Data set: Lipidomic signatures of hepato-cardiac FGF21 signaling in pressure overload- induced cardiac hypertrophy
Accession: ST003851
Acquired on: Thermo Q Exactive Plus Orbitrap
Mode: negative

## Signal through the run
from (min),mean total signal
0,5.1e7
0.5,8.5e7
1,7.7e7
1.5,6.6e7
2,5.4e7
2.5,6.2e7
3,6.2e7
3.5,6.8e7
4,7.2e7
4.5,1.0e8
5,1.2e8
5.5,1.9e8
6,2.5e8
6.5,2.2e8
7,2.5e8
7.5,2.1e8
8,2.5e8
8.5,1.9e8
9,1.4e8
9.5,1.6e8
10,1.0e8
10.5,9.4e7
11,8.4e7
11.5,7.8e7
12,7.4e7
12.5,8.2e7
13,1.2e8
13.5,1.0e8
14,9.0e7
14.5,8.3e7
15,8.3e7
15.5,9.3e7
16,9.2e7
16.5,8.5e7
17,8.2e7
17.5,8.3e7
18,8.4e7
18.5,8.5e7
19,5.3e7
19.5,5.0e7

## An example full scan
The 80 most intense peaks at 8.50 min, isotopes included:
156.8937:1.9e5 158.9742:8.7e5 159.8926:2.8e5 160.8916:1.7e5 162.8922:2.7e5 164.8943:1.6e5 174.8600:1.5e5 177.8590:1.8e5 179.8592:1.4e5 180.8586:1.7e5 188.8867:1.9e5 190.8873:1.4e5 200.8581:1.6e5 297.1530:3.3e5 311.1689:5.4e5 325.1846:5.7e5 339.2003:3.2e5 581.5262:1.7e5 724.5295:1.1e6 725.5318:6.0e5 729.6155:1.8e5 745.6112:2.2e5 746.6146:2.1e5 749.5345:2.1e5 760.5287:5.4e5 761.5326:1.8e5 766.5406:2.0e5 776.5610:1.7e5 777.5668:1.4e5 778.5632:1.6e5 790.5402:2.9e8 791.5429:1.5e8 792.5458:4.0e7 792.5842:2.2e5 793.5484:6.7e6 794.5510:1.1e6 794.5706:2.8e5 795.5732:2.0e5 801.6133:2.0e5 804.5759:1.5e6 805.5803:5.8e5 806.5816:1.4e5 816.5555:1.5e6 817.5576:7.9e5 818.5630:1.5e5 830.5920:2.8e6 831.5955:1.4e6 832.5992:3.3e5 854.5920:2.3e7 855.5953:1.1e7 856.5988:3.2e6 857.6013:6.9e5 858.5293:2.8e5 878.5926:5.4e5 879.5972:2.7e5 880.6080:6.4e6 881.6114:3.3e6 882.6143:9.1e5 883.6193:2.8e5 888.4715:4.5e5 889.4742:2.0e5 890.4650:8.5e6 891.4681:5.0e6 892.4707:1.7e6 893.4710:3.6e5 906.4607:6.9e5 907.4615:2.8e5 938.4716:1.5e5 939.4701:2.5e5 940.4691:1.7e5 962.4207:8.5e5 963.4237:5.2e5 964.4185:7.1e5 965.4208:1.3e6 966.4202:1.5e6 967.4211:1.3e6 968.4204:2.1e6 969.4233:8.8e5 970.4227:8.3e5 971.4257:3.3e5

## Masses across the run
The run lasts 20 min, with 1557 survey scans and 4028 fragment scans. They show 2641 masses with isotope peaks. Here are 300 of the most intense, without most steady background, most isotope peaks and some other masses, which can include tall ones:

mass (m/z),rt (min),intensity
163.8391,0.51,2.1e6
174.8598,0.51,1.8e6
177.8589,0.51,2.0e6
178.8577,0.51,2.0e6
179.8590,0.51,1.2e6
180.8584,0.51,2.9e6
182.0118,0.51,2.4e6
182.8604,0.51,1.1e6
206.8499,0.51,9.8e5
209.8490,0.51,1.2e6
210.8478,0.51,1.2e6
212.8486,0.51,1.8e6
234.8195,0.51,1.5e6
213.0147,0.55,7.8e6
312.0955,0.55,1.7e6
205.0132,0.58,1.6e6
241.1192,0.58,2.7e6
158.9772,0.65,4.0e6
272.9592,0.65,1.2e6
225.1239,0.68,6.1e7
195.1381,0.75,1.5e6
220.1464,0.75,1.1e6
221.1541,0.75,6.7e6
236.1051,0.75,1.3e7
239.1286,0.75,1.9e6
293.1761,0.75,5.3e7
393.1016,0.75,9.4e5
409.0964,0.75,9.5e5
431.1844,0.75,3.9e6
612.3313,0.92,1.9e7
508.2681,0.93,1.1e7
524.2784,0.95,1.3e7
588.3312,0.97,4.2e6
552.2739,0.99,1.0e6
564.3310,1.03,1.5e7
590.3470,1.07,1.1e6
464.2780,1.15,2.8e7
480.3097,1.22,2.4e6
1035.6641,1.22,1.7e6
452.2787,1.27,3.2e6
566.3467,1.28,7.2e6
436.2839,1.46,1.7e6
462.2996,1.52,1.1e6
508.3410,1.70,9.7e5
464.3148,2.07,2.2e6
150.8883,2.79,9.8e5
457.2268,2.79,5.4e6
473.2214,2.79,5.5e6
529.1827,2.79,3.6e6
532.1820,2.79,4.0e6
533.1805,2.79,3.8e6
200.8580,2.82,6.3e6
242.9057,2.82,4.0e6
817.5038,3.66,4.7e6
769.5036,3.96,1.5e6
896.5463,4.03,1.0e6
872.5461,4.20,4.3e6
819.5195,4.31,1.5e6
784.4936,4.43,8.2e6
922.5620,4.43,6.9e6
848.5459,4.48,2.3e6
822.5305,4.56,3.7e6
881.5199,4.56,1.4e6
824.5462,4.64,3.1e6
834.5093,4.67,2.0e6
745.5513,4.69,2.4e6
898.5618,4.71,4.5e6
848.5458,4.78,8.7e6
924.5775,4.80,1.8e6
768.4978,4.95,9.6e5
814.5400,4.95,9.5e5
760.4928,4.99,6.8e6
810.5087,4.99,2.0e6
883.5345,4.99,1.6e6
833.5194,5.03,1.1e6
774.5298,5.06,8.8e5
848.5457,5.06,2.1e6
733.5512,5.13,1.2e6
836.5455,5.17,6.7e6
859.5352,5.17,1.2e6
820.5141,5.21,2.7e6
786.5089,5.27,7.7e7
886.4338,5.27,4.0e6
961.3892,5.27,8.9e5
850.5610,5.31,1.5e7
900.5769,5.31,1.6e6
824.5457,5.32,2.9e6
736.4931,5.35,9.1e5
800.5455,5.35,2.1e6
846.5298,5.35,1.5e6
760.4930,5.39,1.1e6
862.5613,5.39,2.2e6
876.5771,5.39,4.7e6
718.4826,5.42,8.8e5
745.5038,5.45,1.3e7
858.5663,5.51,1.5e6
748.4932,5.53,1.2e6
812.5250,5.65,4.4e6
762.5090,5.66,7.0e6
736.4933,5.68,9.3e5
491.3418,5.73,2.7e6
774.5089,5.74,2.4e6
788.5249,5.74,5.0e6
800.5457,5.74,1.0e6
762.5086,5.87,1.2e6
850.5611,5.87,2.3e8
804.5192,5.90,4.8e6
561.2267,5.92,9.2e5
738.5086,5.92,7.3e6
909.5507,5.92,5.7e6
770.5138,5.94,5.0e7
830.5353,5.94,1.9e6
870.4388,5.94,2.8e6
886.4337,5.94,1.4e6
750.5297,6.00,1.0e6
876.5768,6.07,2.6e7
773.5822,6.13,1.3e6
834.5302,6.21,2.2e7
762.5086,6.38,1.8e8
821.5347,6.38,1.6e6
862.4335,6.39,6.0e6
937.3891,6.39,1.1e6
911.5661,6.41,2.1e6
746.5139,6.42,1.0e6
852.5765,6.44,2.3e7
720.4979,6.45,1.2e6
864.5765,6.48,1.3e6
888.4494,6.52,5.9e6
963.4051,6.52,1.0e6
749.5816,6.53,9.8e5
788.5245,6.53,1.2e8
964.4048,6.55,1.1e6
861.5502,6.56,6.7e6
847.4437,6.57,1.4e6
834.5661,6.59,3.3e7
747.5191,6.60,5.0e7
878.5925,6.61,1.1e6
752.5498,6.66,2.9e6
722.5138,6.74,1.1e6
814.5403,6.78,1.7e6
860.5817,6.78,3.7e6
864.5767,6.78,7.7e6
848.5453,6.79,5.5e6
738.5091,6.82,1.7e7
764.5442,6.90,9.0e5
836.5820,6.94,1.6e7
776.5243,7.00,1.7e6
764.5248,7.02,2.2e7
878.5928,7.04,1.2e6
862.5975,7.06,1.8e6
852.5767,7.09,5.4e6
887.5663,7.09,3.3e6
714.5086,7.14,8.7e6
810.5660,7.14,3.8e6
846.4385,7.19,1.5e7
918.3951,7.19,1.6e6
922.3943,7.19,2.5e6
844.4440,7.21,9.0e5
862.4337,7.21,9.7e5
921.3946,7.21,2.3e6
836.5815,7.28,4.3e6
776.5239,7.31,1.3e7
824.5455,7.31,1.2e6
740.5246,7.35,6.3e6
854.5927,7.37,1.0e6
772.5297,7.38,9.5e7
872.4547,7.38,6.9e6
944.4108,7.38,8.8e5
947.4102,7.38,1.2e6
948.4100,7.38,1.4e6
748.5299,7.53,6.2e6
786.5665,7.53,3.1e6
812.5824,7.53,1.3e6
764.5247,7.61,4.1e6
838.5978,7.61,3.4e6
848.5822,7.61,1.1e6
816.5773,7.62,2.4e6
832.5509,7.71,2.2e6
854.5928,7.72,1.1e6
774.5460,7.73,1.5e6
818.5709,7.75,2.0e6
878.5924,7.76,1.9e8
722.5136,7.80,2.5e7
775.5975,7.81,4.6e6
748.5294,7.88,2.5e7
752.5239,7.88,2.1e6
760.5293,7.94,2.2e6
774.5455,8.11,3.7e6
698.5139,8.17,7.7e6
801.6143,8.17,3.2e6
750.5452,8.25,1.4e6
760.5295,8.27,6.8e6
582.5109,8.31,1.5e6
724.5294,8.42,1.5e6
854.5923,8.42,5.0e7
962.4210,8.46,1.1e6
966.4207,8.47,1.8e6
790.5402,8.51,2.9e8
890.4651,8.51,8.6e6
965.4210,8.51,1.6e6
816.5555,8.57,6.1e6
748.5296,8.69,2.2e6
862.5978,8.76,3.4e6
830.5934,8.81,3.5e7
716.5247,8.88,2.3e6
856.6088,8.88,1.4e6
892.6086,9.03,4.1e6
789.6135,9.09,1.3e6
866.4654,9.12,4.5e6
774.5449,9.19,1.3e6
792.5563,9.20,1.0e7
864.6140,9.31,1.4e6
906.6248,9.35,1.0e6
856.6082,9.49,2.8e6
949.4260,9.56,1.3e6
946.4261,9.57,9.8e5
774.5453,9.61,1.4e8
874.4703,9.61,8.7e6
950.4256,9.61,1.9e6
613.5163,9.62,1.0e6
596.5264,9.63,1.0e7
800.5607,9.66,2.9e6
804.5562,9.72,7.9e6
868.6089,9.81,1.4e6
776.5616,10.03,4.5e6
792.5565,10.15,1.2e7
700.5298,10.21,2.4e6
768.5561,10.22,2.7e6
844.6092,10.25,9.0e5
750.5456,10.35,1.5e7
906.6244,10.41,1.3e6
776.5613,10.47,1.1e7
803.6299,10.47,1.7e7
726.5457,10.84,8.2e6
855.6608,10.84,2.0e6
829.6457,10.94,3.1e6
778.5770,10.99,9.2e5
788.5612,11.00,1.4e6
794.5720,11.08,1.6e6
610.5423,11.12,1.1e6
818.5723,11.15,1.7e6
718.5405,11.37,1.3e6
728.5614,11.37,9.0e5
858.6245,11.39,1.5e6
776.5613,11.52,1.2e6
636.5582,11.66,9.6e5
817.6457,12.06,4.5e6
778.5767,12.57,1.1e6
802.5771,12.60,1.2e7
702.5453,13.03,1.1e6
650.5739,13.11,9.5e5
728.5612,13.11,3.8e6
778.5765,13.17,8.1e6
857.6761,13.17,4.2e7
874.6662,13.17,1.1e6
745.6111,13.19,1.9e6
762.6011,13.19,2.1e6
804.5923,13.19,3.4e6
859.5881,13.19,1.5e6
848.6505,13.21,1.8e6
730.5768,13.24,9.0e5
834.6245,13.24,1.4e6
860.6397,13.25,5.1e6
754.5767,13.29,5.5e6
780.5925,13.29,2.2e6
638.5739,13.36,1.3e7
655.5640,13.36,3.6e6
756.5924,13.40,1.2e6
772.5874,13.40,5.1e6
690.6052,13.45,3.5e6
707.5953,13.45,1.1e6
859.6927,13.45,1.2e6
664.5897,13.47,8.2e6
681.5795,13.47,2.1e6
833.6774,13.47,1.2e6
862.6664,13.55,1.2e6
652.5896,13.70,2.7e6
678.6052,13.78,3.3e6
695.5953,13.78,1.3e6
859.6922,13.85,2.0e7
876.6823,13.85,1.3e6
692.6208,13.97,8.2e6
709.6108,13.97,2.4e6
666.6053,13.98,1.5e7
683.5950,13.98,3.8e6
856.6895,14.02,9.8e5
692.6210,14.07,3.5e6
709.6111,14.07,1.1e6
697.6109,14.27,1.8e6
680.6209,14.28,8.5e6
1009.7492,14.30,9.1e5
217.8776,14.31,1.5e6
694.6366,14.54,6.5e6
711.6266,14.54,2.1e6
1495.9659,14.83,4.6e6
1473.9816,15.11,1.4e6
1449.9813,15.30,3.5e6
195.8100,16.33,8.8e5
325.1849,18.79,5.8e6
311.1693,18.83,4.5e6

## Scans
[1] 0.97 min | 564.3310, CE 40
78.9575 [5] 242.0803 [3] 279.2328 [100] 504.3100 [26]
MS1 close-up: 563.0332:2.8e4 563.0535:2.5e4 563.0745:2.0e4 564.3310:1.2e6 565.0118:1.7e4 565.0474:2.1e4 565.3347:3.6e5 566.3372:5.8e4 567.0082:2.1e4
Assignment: lysophosphatidylcholine; LPC 18:2; C26H50NO7P; [M+HCOO]-.
Peaks:
- 504.3100: C25H47NO7P- (loss of C2H4O2)
- 279.2328: C18H31O2-

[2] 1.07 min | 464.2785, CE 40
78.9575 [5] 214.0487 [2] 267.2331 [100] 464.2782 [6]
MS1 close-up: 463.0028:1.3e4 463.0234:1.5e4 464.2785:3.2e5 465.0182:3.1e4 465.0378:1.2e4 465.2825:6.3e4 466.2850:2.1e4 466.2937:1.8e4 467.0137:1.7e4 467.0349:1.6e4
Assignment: lysophosphatidylethanolamine; LPE 17:1; C22H44NO7P; [M-H]-. Double-bond position and branching are not determined.
Peaks:
- 464.2782: precursor
- 267.2331: C17H31O2-

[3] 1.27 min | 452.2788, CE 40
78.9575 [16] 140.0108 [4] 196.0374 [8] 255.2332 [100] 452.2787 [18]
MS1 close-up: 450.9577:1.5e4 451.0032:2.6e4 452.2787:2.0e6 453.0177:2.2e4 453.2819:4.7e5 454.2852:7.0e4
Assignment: [M-H]- of LPE 16:0, C21H44NO7P (rule-based lipid annotation).
Peaks:
- 452.2787: precursor
- 255.2332: C16H31O2-
- 196.0374: C5H11NO5P-

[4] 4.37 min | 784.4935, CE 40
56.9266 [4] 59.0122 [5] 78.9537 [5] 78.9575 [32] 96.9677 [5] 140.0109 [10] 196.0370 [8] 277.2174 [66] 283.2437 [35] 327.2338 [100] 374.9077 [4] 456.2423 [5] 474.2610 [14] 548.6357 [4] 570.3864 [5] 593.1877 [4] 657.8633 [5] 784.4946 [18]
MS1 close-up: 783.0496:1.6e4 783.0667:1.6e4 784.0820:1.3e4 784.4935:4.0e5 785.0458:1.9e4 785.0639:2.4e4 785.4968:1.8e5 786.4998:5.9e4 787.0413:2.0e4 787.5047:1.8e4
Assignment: The fragments point to phosphatidylethanolamine: PE 18:3_22:6, C45H72NO8P, [M-H]-.
Peaks:
- 784.4946: precursor
- 283.2437: C21H31-
- 277.2174: C18H29O2-
- 196.0370: C5H11NO5P-
- 140.0109: C2H7NO4P-

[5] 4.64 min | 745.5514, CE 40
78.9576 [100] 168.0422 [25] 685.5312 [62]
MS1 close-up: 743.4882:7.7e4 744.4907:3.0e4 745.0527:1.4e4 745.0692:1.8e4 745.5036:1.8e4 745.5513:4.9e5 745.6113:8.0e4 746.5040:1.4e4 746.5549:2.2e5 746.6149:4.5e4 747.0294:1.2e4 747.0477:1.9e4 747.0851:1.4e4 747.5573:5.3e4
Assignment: Lipid: SM 34:2;O2 (C39H77N2O6P, [M+HCOO]-).
Peaks:
- 168.0422: C4H11NO4P-

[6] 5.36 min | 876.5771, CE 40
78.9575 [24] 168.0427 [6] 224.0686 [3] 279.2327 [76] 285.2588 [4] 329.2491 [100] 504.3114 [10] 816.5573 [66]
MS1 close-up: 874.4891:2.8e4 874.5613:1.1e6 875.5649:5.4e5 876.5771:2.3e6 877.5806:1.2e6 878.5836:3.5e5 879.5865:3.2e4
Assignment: phosphatidylcholine; PC 18:2_22:5; C48H82NO8P; [M+HCOO]-.
Peaks:
- 329.2491: C22H33O2-
- 279.2327: C18H31O2-
- 168.0427: C4H11NO4P-

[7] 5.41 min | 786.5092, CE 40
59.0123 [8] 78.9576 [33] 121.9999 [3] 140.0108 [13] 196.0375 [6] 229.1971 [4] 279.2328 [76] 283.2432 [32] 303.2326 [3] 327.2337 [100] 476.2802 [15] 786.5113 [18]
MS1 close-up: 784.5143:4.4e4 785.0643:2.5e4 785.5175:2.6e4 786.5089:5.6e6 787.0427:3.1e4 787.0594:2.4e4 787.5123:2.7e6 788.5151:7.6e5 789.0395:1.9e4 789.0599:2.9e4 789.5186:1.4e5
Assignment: [M-H]- of PE 18:2_22:6, C45H74NO8P (rule-based lipid annotation).
Peaks:
- 786.5113: precursor
- 476.2802: C30H38NO4-
- 327.2337: C22H31O2-
- 283.2432: C21H31-
- 279.2328: C18H31O2-
- 196.0375: C5H11NO5P-
- 140.0108: C2H7NO4P-

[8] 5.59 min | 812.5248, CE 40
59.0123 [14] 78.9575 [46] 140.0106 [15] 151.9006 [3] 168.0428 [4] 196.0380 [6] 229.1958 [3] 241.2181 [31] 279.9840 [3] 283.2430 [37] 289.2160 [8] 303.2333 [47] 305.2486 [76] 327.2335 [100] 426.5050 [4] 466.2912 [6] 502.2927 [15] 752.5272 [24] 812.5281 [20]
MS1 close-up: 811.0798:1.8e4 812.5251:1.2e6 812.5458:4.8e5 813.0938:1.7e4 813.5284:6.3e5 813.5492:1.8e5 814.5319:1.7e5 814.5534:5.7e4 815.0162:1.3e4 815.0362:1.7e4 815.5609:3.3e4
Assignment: phosphatidylethanolamine; PE 20:3_22:6; C47H76NO8P; [M-H]-.
Peaks:
- 812.5281: precursor
- 502.2927: C25H45NO7P-
- 327.2335: C22H31O2-
- 305.2486: C20H33O2-
- 303.2333: C20H31O2-
- 283.2430: C21H31-
- 241.2181: C15H29O2-
- 196.0380: C5H11NO5P-
- 168.0428: C4H11NO4P-
- 140.0106: C6H4O4-•

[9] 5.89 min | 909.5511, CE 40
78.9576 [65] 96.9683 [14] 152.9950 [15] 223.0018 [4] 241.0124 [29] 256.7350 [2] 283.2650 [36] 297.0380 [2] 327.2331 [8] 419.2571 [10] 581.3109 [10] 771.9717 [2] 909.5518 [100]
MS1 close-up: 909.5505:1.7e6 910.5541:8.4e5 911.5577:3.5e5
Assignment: Fragments are those of a phosphatidylinositol. Mass fits PI 18:0_22:6, C49H83O13P, as [M-H]-.
Peaks:
- 909.5518: precursor
- 581.3109: C27H50O11P-
- 419.2571: C21H40O6P-
- 327.2331: C22H31O2-
- 283.2650: C18H35O2-
- 241.0124: C6H10O8P-
- 223.0018: C6H8O7P-
- 152.9950: C3H6O5P-

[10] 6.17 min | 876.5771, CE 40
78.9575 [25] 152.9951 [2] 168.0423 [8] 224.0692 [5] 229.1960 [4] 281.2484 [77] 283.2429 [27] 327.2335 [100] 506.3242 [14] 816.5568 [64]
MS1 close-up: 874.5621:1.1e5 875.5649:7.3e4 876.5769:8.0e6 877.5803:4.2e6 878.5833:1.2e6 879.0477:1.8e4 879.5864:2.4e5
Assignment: The fragments point to phosphatidylcholine: PC 18:1_22:6, C48H82NO8P, [M+HCOO]-.
Peaks:
- 816.5568: C47H79NO8P- (loss of C2H4O2)
- 506.3242: C25H49NO7P-
- 327.2335: C22H31O2-
- 283.2429: C21H31-
- 281.2484: C18H33O2-
- 224.0692: C7H15NO5P-
- 168.0423: C4H11NO4P-

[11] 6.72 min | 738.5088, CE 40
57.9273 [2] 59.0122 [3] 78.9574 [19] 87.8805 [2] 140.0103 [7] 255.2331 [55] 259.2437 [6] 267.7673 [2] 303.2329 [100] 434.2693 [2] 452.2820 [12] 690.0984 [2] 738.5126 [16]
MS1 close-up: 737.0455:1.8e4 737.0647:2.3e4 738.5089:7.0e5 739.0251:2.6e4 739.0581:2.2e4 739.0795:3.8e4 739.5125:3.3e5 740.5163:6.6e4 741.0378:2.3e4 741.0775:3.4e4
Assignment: phosphatidylethanolamine; PE 16:0_20:4; C41H74NO8P; [M-H]-.
Peaks:
- 738.5126: precursor
- 303.2329: C20H31O2-
- 259.2437: C19H31-
- 255.2331: C16H31O2-

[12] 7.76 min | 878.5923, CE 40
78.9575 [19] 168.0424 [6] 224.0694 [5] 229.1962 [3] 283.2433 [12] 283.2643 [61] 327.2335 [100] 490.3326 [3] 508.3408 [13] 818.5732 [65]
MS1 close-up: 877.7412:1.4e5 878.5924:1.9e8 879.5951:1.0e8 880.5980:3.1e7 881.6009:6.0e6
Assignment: Fragments are those of a phosphatidylcholine. Mass fits PC 18:0_22:6, C48H84NO8P, as [M+HCOO]-.
Peaks:
- 508.3408: C25H51NO7P-
- 327.2335: C22H31O2-
- 283.2643: C18H35O2-
- 283.2433: C21H31-
- 224.0694: C7H15NO5P-
- 168.0424: C4H11NO4P-

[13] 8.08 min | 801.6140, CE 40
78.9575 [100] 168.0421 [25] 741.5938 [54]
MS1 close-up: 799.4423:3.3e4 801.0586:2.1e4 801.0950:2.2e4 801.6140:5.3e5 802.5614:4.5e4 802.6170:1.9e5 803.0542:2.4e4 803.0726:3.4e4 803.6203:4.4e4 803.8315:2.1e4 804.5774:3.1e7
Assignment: [M+HCOO]- of SM 38:2;O2, C43H85N2O6P (rule-based lipid annotation).
Peaks:
- 168.0421: C4H11NO4P-

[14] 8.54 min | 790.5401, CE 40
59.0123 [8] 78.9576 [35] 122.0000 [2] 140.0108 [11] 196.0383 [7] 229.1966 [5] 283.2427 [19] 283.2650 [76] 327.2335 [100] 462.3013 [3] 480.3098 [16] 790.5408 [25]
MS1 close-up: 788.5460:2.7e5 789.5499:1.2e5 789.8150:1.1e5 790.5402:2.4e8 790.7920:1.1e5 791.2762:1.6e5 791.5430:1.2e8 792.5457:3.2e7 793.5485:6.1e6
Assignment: phosphatidylethanolamine; PE 18:0_22:6; C45H78NO8P; [M-H]-.
Peaks:
- 790.5408: precursor
- 480.3098: C23H47NO7P-
- 327.2335: C22H31O2-
- 283.2650: C18H35O2-
- 283.2427: C21H31-
- 229.1966: C17H25-
- 196.0383: C5H11NO5P-
- 140.0108: C2H7NO4P-

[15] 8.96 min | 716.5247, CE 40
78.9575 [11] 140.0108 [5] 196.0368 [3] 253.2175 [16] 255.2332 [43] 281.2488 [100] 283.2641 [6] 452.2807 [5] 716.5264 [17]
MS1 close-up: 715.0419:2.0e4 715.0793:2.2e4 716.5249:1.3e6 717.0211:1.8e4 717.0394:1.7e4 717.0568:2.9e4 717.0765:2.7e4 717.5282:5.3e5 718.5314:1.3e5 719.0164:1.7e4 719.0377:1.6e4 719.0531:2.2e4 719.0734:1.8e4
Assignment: Level 3: PE 16:0_18:1 | C39H76NO8P | [M-H]-.
Peaks:
- 716.5264: precursor
- 283.2641: C18H35O2-
- 281.2488: C18H33O2-
- 255.2332: C16H31O2-
- 253.2175: C16H29O2-

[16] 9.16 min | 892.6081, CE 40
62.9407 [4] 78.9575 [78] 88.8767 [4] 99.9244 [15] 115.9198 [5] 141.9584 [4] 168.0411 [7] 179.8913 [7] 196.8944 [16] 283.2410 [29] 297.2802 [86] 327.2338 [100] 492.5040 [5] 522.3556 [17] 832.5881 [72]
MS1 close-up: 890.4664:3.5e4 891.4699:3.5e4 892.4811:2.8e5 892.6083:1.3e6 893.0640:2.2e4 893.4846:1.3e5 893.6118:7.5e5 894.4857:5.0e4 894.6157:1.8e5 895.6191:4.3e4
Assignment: Level 3: PC 19:0_22:6 | C49H86NO8P | [M+HCOO]-.
Peaks:
- 832.5881: C48H83NO8P- (loss of C2H4O2)
- 522.3556: C26H53NO7P-
- 327.2338: C22H31O2-
- 297.2802: C19H37O2-

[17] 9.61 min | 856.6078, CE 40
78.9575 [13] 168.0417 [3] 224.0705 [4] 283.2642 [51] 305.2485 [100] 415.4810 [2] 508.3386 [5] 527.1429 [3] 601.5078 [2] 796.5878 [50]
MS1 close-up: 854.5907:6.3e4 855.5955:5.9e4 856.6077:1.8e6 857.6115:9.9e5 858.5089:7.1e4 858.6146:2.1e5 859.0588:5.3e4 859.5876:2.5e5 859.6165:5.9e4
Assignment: Level 3: PC 18:0_20:3 | C46H86NO8P | [M+HCOO]-.
Peaks:
- 796.5878: C45H83NO8P- (loss of C2H4O2)
- 305.2485: C20H33O2-
- 283.2642: C18H35O2-

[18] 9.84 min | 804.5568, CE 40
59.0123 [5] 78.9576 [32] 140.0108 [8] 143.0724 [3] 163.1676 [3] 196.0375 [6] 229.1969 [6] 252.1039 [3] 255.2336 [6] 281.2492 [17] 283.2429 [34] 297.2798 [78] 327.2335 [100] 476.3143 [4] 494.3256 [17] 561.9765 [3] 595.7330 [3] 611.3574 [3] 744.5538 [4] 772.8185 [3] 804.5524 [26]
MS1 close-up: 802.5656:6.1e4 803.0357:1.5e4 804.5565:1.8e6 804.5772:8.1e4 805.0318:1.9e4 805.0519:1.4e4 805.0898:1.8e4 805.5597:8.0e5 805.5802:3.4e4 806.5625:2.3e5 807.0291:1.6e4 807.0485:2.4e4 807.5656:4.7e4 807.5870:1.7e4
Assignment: phosphatidylethanolamine; PE 19:0_22:6; C46H80NO8P; [M-H]-.
Peaks:
- 804.5524: precursor
- 494.3256: C24H49NO7P-
- 327.2335: C22H31O2-
- 297.2798: C19H37O2-
- 283.2429: C21H31-
- 281.2492: C18H33O2-
- 255.2336: C16H31O2-
- 229.1969: C17H25-
- 196.0375: C5H11NO5P-
- 140.0108: C2H7NO4P-

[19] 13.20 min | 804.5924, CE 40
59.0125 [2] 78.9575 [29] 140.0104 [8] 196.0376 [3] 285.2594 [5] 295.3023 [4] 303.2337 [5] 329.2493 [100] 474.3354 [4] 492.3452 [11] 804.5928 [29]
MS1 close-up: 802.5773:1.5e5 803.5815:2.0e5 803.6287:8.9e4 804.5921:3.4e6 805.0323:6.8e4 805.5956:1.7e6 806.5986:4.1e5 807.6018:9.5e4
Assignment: Tentatively the lipid PE O-42:6 (C47H84NO7P, [M-H]-).
Peaks:
- 804.5928: precursor
- 492.3452: C25H51NO6P-
- 474.3354: C25H49NO5P-
- 329.2493: C22H33O2-
- 303.2337: C20H31O2-
- 285.2594: C21H33-

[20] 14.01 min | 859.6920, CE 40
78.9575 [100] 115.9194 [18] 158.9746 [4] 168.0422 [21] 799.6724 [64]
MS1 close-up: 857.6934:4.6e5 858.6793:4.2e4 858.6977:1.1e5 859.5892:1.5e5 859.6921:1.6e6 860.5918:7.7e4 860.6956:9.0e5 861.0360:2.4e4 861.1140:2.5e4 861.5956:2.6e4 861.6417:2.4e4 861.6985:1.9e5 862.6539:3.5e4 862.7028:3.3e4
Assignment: Lipid: SM 42:1;O2 (C47H95N2O6P, [M+HCOO]-).
Peaks:
- 168.0422: C4H11NO4P-

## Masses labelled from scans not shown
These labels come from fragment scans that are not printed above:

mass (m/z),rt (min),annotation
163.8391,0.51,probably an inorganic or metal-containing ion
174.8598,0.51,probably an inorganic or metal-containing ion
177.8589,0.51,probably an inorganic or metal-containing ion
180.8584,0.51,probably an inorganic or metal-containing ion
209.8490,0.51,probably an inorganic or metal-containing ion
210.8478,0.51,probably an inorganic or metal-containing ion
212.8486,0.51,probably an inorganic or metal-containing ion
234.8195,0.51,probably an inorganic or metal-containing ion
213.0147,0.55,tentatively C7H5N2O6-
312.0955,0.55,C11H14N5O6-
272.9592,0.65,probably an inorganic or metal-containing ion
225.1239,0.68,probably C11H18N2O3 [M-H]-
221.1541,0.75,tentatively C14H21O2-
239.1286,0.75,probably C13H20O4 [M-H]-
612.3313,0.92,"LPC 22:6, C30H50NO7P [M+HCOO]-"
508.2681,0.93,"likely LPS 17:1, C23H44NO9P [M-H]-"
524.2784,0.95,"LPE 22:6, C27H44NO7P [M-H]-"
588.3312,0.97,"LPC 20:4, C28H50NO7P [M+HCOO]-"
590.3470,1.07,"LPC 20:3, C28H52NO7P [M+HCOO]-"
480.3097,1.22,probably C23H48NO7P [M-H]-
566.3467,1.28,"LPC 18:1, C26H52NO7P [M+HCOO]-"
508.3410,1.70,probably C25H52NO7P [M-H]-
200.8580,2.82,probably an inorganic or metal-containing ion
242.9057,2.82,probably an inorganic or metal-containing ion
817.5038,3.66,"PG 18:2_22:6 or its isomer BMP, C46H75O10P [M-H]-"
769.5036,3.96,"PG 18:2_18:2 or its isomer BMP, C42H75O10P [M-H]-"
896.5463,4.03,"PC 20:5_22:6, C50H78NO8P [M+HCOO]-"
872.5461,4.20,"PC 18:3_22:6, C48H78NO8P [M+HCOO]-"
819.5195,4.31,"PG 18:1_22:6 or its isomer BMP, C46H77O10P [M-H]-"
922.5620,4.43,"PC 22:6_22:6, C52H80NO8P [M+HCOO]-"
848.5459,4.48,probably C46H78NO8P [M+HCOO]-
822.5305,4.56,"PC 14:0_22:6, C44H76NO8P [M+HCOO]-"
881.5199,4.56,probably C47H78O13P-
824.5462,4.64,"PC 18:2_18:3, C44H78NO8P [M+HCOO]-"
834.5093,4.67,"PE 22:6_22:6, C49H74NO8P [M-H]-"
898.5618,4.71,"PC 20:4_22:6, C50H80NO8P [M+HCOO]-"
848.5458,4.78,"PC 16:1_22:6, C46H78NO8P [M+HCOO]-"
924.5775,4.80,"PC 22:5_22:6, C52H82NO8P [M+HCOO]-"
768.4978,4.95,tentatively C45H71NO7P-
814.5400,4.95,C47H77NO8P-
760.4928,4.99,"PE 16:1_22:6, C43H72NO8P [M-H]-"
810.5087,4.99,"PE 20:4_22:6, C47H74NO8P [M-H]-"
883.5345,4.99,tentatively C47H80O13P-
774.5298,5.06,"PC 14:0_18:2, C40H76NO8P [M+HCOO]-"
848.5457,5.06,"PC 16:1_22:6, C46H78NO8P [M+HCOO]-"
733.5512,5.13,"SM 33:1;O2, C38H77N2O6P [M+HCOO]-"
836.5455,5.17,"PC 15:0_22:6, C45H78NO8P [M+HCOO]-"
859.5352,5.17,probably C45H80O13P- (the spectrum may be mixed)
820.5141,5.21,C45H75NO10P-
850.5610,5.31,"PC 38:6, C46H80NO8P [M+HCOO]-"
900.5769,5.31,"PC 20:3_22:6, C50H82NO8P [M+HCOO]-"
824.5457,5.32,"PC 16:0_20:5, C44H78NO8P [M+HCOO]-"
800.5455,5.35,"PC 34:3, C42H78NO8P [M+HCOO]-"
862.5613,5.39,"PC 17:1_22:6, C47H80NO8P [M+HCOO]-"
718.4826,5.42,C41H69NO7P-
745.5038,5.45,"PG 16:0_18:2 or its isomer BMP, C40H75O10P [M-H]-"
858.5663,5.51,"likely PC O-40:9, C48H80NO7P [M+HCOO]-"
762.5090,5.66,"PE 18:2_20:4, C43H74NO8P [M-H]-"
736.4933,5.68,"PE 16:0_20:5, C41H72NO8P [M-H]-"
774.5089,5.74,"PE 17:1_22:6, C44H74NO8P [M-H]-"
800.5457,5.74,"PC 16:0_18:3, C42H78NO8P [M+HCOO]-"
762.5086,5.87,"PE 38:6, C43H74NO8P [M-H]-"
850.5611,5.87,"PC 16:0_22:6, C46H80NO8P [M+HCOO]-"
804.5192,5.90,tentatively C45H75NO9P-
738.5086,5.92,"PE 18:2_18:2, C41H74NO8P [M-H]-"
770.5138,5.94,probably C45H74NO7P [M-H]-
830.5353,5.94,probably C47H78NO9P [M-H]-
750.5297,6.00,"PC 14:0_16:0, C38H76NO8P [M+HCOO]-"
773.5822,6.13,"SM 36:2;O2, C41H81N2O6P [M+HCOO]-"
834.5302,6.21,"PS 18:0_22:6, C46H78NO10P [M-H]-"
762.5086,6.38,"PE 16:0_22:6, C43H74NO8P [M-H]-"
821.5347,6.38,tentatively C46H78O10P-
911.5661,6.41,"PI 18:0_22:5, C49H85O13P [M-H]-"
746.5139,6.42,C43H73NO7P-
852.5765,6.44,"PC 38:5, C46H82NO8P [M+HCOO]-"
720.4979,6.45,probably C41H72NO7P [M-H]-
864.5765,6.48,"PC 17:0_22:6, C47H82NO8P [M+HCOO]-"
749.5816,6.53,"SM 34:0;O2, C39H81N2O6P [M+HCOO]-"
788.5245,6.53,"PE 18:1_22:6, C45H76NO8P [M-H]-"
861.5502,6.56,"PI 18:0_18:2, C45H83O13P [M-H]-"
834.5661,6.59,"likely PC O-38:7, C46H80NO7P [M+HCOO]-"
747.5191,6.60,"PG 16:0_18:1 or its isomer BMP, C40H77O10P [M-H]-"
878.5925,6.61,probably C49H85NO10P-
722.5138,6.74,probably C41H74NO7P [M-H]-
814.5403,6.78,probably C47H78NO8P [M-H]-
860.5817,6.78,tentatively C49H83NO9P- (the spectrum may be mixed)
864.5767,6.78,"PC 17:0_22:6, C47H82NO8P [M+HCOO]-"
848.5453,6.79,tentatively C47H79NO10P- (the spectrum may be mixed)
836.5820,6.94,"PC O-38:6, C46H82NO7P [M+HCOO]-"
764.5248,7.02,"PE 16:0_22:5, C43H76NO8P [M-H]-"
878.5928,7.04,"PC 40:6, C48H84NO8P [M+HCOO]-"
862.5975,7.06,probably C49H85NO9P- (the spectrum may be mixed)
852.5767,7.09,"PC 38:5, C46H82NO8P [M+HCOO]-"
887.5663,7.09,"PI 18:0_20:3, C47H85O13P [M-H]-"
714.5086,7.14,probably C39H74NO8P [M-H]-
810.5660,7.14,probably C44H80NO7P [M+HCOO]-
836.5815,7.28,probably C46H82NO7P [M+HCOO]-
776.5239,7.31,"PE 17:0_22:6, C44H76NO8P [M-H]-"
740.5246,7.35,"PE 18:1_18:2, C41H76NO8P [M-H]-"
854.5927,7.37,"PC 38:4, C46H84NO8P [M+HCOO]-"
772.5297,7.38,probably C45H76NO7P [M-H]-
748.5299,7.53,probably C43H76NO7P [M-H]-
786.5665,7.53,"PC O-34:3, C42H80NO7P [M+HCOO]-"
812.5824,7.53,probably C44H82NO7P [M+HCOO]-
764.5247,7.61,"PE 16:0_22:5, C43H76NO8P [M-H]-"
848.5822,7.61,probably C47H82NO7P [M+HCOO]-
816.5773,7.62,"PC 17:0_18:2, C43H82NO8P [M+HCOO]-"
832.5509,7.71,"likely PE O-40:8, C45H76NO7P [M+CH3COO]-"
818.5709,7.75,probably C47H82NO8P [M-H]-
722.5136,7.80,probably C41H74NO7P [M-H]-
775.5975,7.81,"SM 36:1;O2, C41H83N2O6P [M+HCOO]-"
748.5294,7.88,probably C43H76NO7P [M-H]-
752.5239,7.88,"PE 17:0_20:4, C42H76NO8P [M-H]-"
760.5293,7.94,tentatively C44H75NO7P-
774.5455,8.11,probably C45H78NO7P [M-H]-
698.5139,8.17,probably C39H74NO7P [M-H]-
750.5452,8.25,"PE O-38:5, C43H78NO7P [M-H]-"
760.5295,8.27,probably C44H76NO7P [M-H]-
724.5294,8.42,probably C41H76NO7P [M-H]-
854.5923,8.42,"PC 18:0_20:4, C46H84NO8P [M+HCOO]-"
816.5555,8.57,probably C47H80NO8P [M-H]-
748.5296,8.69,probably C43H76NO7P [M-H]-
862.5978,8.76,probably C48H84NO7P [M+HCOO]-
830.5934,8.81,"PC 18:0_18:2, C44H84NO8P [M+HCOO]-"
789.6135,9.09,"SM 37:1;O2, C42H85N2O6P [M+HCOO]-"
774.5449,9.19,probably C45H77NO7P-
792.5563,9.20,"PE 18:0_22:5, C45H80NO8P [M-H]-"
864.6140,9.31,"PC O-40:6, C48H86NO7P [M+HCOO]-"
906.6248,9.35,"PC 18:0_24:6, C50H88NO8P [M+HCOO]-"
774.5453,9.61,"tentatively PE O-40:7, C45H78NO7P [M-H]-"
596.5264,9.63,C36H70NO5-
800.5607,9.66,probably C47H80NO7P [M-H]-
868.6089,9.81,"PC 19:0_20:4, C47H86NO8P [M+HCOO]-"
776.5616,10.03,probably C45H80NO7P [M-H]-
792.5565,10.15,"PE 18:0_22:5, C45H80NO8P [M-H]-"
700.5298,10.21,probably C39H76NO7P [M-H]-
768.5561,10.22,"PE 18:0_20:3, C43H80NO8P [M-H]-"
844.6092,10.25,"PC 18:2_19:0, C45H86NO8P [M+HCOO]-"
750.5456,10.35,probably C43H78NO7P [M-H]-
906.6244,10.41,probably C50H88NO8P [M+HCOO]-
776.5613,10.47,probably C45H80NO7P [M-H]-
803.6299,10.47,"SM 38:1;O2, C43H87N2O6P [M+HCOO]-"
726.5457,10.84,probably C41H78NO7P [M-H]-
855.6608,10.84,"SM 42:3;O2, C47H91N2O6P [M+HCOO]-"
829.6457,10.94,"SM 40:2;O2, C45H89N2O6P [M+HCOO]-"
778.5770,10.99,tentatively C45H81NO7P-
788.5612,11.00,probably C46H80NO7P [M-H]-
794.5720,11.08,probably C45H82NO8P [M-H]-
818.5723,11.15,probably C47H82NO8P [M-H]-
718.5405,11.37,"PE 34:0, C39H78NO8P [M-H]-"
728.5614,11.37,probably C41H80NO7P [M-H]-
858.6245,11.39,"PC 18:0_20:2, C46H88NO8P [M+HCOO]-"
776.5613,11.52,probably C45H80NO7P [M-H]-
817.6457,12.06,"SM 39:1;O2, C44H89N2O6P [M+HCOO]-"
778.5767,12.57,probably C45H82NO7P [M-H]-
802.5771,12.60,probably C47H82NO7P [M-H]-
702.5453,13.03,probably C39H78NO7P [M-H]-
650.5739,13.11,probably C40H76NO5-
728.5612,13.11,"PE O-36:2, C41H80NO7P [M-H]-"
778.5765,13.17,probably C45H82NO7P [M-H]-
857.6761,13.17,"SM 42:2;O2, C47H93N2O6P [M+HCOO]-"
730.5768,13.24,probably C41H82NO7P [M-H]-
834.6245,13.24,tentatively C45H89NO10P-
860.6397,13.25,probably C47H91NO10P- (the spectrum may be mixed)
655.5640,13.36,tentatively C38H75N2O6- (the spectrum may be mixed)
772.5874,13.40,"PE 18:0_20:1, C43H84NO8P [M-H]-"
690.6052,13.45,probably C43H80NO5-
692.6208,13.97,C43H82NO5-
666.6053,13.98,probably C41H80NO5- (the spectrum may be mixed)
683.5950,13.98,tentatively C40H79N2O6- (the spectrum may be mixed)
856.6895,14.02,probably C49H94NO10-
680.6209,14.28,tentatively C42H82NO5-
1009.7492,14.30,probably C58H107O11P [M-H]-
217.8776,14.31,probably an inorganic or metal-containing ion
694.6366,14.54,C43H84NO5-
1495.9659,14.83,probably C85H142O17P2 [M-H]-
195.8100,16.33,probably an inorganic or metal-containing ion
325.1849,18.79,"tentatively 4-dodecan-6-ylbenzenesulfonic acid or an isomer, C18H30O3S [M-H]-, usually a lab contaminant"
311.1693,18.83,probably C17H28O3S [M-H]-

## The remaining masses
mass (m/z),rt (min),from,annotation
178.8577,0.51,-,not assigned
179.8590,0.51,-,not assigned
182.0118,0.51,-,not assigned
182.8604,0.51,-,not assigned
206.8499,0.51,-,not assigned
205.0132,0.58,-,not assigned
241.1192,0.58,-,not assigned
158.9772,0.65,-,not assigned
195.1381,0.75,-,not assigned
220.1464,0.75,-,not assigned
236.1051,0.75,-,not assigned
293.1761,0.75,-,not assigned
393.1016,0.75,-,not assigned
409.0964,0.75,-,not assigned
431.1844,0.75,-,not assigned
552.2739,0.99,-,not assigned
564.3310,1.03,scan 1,"LPC 18:2, C26H50NO7P [M+HCOO]-"
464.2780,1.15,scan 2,"LPE 17:1, C22H44NO7P [M-H]-"
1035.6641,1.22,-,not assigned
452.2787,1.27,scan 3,"LPE 16:0, C21H44NO7P [M-H]-"
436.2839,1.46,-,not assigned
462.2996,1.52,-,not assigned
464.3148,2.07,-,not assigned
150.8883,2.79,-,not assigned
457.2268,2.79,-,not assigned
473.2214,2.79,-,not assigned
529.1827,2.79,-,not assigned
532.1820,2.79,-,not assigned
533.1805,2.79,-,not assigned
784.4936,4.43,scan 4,"PE 18:3_22:6, C45H72NO8P [M-H]-"
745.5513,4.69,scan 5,"SM 34:2;O2, C39H77N2O6P [M+HCOO]-"
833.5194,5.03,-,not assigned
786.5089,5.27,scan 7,"PE 18:2_22:6, C45H74NO8P [M-H]-"
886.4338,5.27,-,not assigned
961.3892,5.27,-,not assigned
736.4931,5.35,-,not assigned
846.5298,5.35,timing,probably [M-H+HCOONa]- of the molecule that gives 824.5457 (PC 16:0_20:5)
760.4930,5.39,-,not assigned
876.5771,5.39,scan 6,"PC 18:2_22:5, C48H82NO8P [M+HCOO]-"
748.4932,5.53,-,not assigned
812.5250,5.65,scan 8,"PE 20:3_22:6, C47H76NO8P [M-H]-"
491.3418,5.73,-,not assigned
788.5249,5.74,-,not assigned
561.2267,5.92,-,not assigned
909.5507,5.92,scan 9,"PI 18:0_22:6, C49H83O13P [M-H]-"
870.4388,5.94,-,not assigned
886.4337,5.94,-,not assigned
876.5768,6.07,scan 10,"PC 18:1_22:6, C48H82NO8P [M+HCOO]-"
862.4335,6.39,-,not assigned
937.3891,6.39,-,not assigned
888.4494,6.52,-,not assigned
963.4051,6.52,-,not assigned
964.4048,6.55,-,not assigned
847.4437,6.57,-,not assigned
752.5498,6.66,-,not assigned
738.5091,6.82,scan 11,"PE 16:0_20:4, C41H74NO8P [M-H]-"
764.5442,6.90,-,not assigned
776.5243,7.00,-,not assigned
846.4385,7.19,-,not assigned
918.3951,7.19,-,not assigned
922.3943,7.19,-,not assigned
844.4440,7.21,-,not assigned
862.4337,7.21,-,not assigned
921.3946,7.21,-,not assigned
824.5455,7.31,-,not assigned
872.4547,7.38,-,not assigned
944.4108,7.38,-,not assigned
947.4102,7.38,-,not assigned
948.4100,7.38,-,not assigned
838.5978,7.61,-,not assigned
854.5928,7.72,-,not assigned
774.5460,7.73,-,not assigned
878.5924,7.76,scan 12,"PC 18:0_22:6, C48H84NO8P [M+HCOO]-"
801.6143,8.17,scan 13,"SM 38:2;O2, C43H85N2O6P [M+HCOO]-"
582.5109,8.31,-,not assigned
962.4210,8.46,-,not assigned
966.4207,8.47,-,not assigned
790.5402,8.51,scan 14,"PE 18:0_22:6, C45H78NO8P [M-H]-"
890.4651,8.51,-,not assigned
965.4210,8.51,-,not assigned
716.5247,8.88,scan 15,"PE 16:0_18:1, C39H76NO8P [M-H]-"
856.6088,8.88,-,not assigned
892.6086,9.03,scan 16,"PC 19:0_22:6, C49H86NO8P [M+HCOO]-"
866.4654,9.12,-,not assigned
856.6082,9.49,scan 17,"PC 18:0_20:3, C46H86NO8P [M+HCOO]-"
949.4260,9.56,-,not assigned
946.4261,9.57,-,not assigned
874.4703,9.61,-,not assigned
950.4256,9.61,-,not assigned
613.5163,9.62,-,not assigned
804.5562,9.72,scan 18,"PE 19:0_22:6, C46H80NO8P [M-H]-"
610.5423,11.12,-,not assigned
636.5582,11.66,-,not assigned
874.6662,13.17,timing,probably [M+NO3]- of the molecule that gives 857.6761 (SM 42:2;O2)
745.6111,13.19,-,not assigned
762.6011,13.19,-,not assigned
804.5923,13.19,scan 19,"tentatively PE O-42:6, C47H84NO7P [M-H]-"
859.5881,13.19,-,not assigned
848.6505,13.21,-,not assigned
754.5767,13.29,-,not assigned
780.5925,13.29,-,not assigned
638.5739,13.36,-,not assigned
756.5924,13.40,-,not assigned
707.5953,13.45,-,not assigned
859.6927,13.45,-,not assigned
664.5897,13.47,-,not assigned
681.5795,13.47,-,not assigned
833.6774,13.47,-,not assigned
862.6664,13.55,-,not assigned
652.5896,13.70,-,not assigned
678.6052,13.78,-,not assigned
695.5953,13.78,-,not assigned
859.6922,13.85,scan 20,"SM 42:1;O2, C47H95N2O6P [M+HCOO]-"
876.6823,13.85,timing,probably [M+NO3]- of the molecule that gives 859.6922 (SM 42:1;O2)
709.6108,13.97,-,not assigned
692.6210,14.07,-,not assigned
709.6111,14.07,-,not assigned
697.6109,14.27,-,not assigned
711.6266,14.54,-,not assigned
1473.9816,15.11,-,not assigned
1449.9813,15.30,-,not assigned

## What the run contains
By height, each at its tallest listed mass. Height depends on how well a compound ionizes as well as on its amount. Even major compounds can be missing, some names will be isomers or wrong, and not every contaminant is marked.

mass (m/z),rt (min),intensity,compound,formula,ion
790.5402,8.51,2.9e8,PE 18:0_22:6,C45H78NO8P,[M-H]-
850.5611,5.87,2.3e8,PC 16:0_22:6,C46H80NO8P,[M+HCOO]-
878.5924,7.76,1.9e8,PC 18:0_22:6,C48H84NO8P,[M+HCOO]-
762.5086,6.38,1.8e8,PE 16:0_22:6,C43H74NO8P,[M-H]-
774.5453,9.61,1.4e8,tentatively PE O-40:7,C45H78NO7P,[M-H]-
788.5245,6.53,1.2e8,PE 18:1_22:6,C45H76NO8P,[M-H]-
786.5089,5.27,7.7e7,PE 18:2_22:6,C45H74NO8P,[M-H]-
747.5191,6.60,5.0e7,PG 16:0_18:1 or its isomer BMP,C40H77O10P,[M-H]-
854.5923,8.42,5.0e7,PC 18:0_20:4,C46H84NO8P,[M+HCOO]-
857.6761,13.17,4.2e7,SM 42:2;O2,C47H93N2O6P,[M+HCOO]-
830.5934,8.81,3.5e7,PC 18:0_18:2,C44H84NO8P,[M+HCOO]-
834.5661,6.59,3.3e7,likely PC O-38:7,C46H80NO7P,[M+HCOO]-
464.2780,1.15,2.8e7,LPE 17:1,C22H44NO7P,[M-H]-
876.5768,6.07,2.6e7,PC 18:1_22:6,C48H82NO8P,[M+HCOO]-
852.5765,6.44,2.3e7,PC 38:5,C46H82NO8P,[M+HCOO]-
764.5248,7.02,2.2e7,PE 16:0_22:5,C43H76NO8P,[M-H]-
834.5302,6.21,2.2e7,PS 18:0_22:6,C46H78NO10P,[M-H]-
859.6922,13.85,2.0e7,SM 42:1;O2,C47H95N2O6P,[M+HCOO]-
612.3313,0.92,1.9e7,LPC 22:6,C30H50NO7P,[M+HCOO]-
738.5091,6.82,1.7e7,PE 16:0_20:4,C41H74NO8P,[M-H]-
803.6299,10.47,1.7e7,SM 38:1;O2,C43H87N2O6P,[M+HCOO]-
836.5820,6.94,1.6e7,PC O-38:6,C46H82NO7P,[M+HCOO]-
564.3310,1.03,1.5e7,LPC 18:2,C26H50NO7P,[M+HCOO]-
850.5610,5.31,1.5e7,PC 38:6,C46H80NO8P,[M+HCOO]-
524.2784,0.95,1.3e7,LPE 22:6,C27H44NO7P,[M-H]-
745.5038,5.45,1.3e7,PG 16:0_18:2 or its isomer BMP,C40H75O10P,[M-H]-
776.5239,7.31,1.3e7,PE 17:0_22:6,C44H76NO8P,[M-H]-
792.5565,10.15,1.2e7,PE 18:0_22:5,C45H80NO8P,[M-H]-
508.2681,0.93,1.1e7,likely LPS 17:1,C23H44NO9P,[M-H]-
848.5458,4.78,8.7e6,PC 16:1_22:6,C46H78NO8P,[M+HCOO]-
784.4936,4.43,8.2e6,PE 18:3_22:6,C45H72NO8P,[M-H]-
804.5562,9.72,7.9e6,PE 19:0_22:6,C46H80NO8P,[M-H]-
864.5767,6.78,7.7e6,PC 17:0_22:6,C47H82NO8P,[M+HCOO]-
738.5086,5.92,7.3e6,PE 18:2_18:2,C41H74NO8P,[M-H]-
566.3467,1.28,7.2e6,LPC 18:1,C26H52NO7P,[M+HCOO]-
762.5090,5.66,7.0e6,PE 18:2_20:4,C43H74NO8P,[M-H]-
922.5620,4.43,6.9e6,PC 22:6_22:6,C52H80NO8P,[M+HCOO]-
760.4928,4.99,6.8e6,PE 16:1_22:6,C43H72NO8P,[M-H]-
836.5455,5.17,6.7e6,PC 15:0_22:6,C45H78NO8P,[M+HCOO]-
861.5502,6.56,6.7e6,PI 18:0_18:2,C45H83O13P,[M-H]-
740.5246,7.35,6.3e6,PE 18:1_18:2,C41H76NO8P,[M-H]-
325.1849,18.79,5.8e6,"tentatively 4-dodecan-6-ylbenzenesulfonic acid or an isomer, usually a lab contaminant",C18H30O3S,[M-H]-
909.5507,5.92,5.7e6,PI 18:0_22:6,C49H83O13P,[M-H]-
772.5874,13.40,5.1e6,PE 18:0_20:1,C43H84NO8P,[M-H]-
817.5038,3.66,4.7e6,PG 18:2_22:6 or its isomer BMP,C46H75O10P,[M-H]-
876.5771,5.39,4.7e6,PC 18:2_22:5,C48H82NO8P,[M+HCOO]-
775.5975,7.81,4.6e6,SM 36:1;O2,C41H83N2O6P,[M+HCOO]-
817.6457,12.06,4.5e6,SM 39:1;O2,C44H89N2O6P,[M+HCOO]-
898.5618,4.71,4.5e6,PC 20:4_22:6,C50H80NO8P,[M+HCOO]-
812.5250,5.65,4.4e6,PE 20:3_22:6,C47H76NO8P,[M-H]-
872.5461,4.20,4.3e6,PC 18:3_22:6,C48H78NO8P,[M+HCOO]-
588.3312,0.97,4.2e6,LPC 20:4,C28H50NO7P,[M+HCOO]-
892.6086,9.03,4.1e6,PC 19:0_22:6,C49H86NO8P,[M+HCOO]-
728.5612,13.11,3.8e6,PE O-36:2,C41H80NO7P,[M-H]-
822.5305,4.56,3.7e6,PC 14:0_22:6,C44H76NO8P,[M+HCOO]-
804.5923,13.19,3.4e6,tentatively PE O-42:6,C47H84NO7P,[M-H]-
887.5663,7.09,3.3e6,PI 18:0_20:3,C47H85O13P,[M-H]-
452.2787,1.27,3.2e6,LPE 16:0,C21H44NO7P,[M-H]-
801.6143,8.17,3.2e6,SM 38:2;O2,C43H85N2O6P,[M+HCOO]-
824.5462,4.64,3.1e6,PC 18:2_18:3,C44H78NO8P,[M+HCOO]-
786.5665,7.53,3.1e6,PC O-34:3,C42H80NO7P,[M+HCOO]-
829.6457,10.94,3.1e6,SM 40:2;O2,C45H89N2O6P,[M+HCOO]-
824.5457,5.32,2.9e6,PC 16:0_20:5,C44H78NO8P,[M+HCOO]-
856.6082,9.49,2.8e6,PC 18:0_20:3,C46H86NO8P,[M+HCOO]-
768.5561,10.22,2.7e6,PE 18:0_20:3,C43H80NO8P,[M-H]-
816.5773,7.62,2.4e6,PC 17:0_18:2,C43H82NO8P,[M+HCOO]-
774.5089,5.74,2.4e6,PE 17:1_22:6,C44H74NO8P,[M-H]-
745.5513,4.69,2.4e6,SM 34:2;O2,C39H77N2O6P,[M+HCOO]-
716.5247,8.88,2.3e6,PE 16:0_18:1,C39H76NO8P,[M-H]-
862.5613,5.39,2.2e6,PC 17:1_22:6,C47H80NO8P,[M+HCOO]-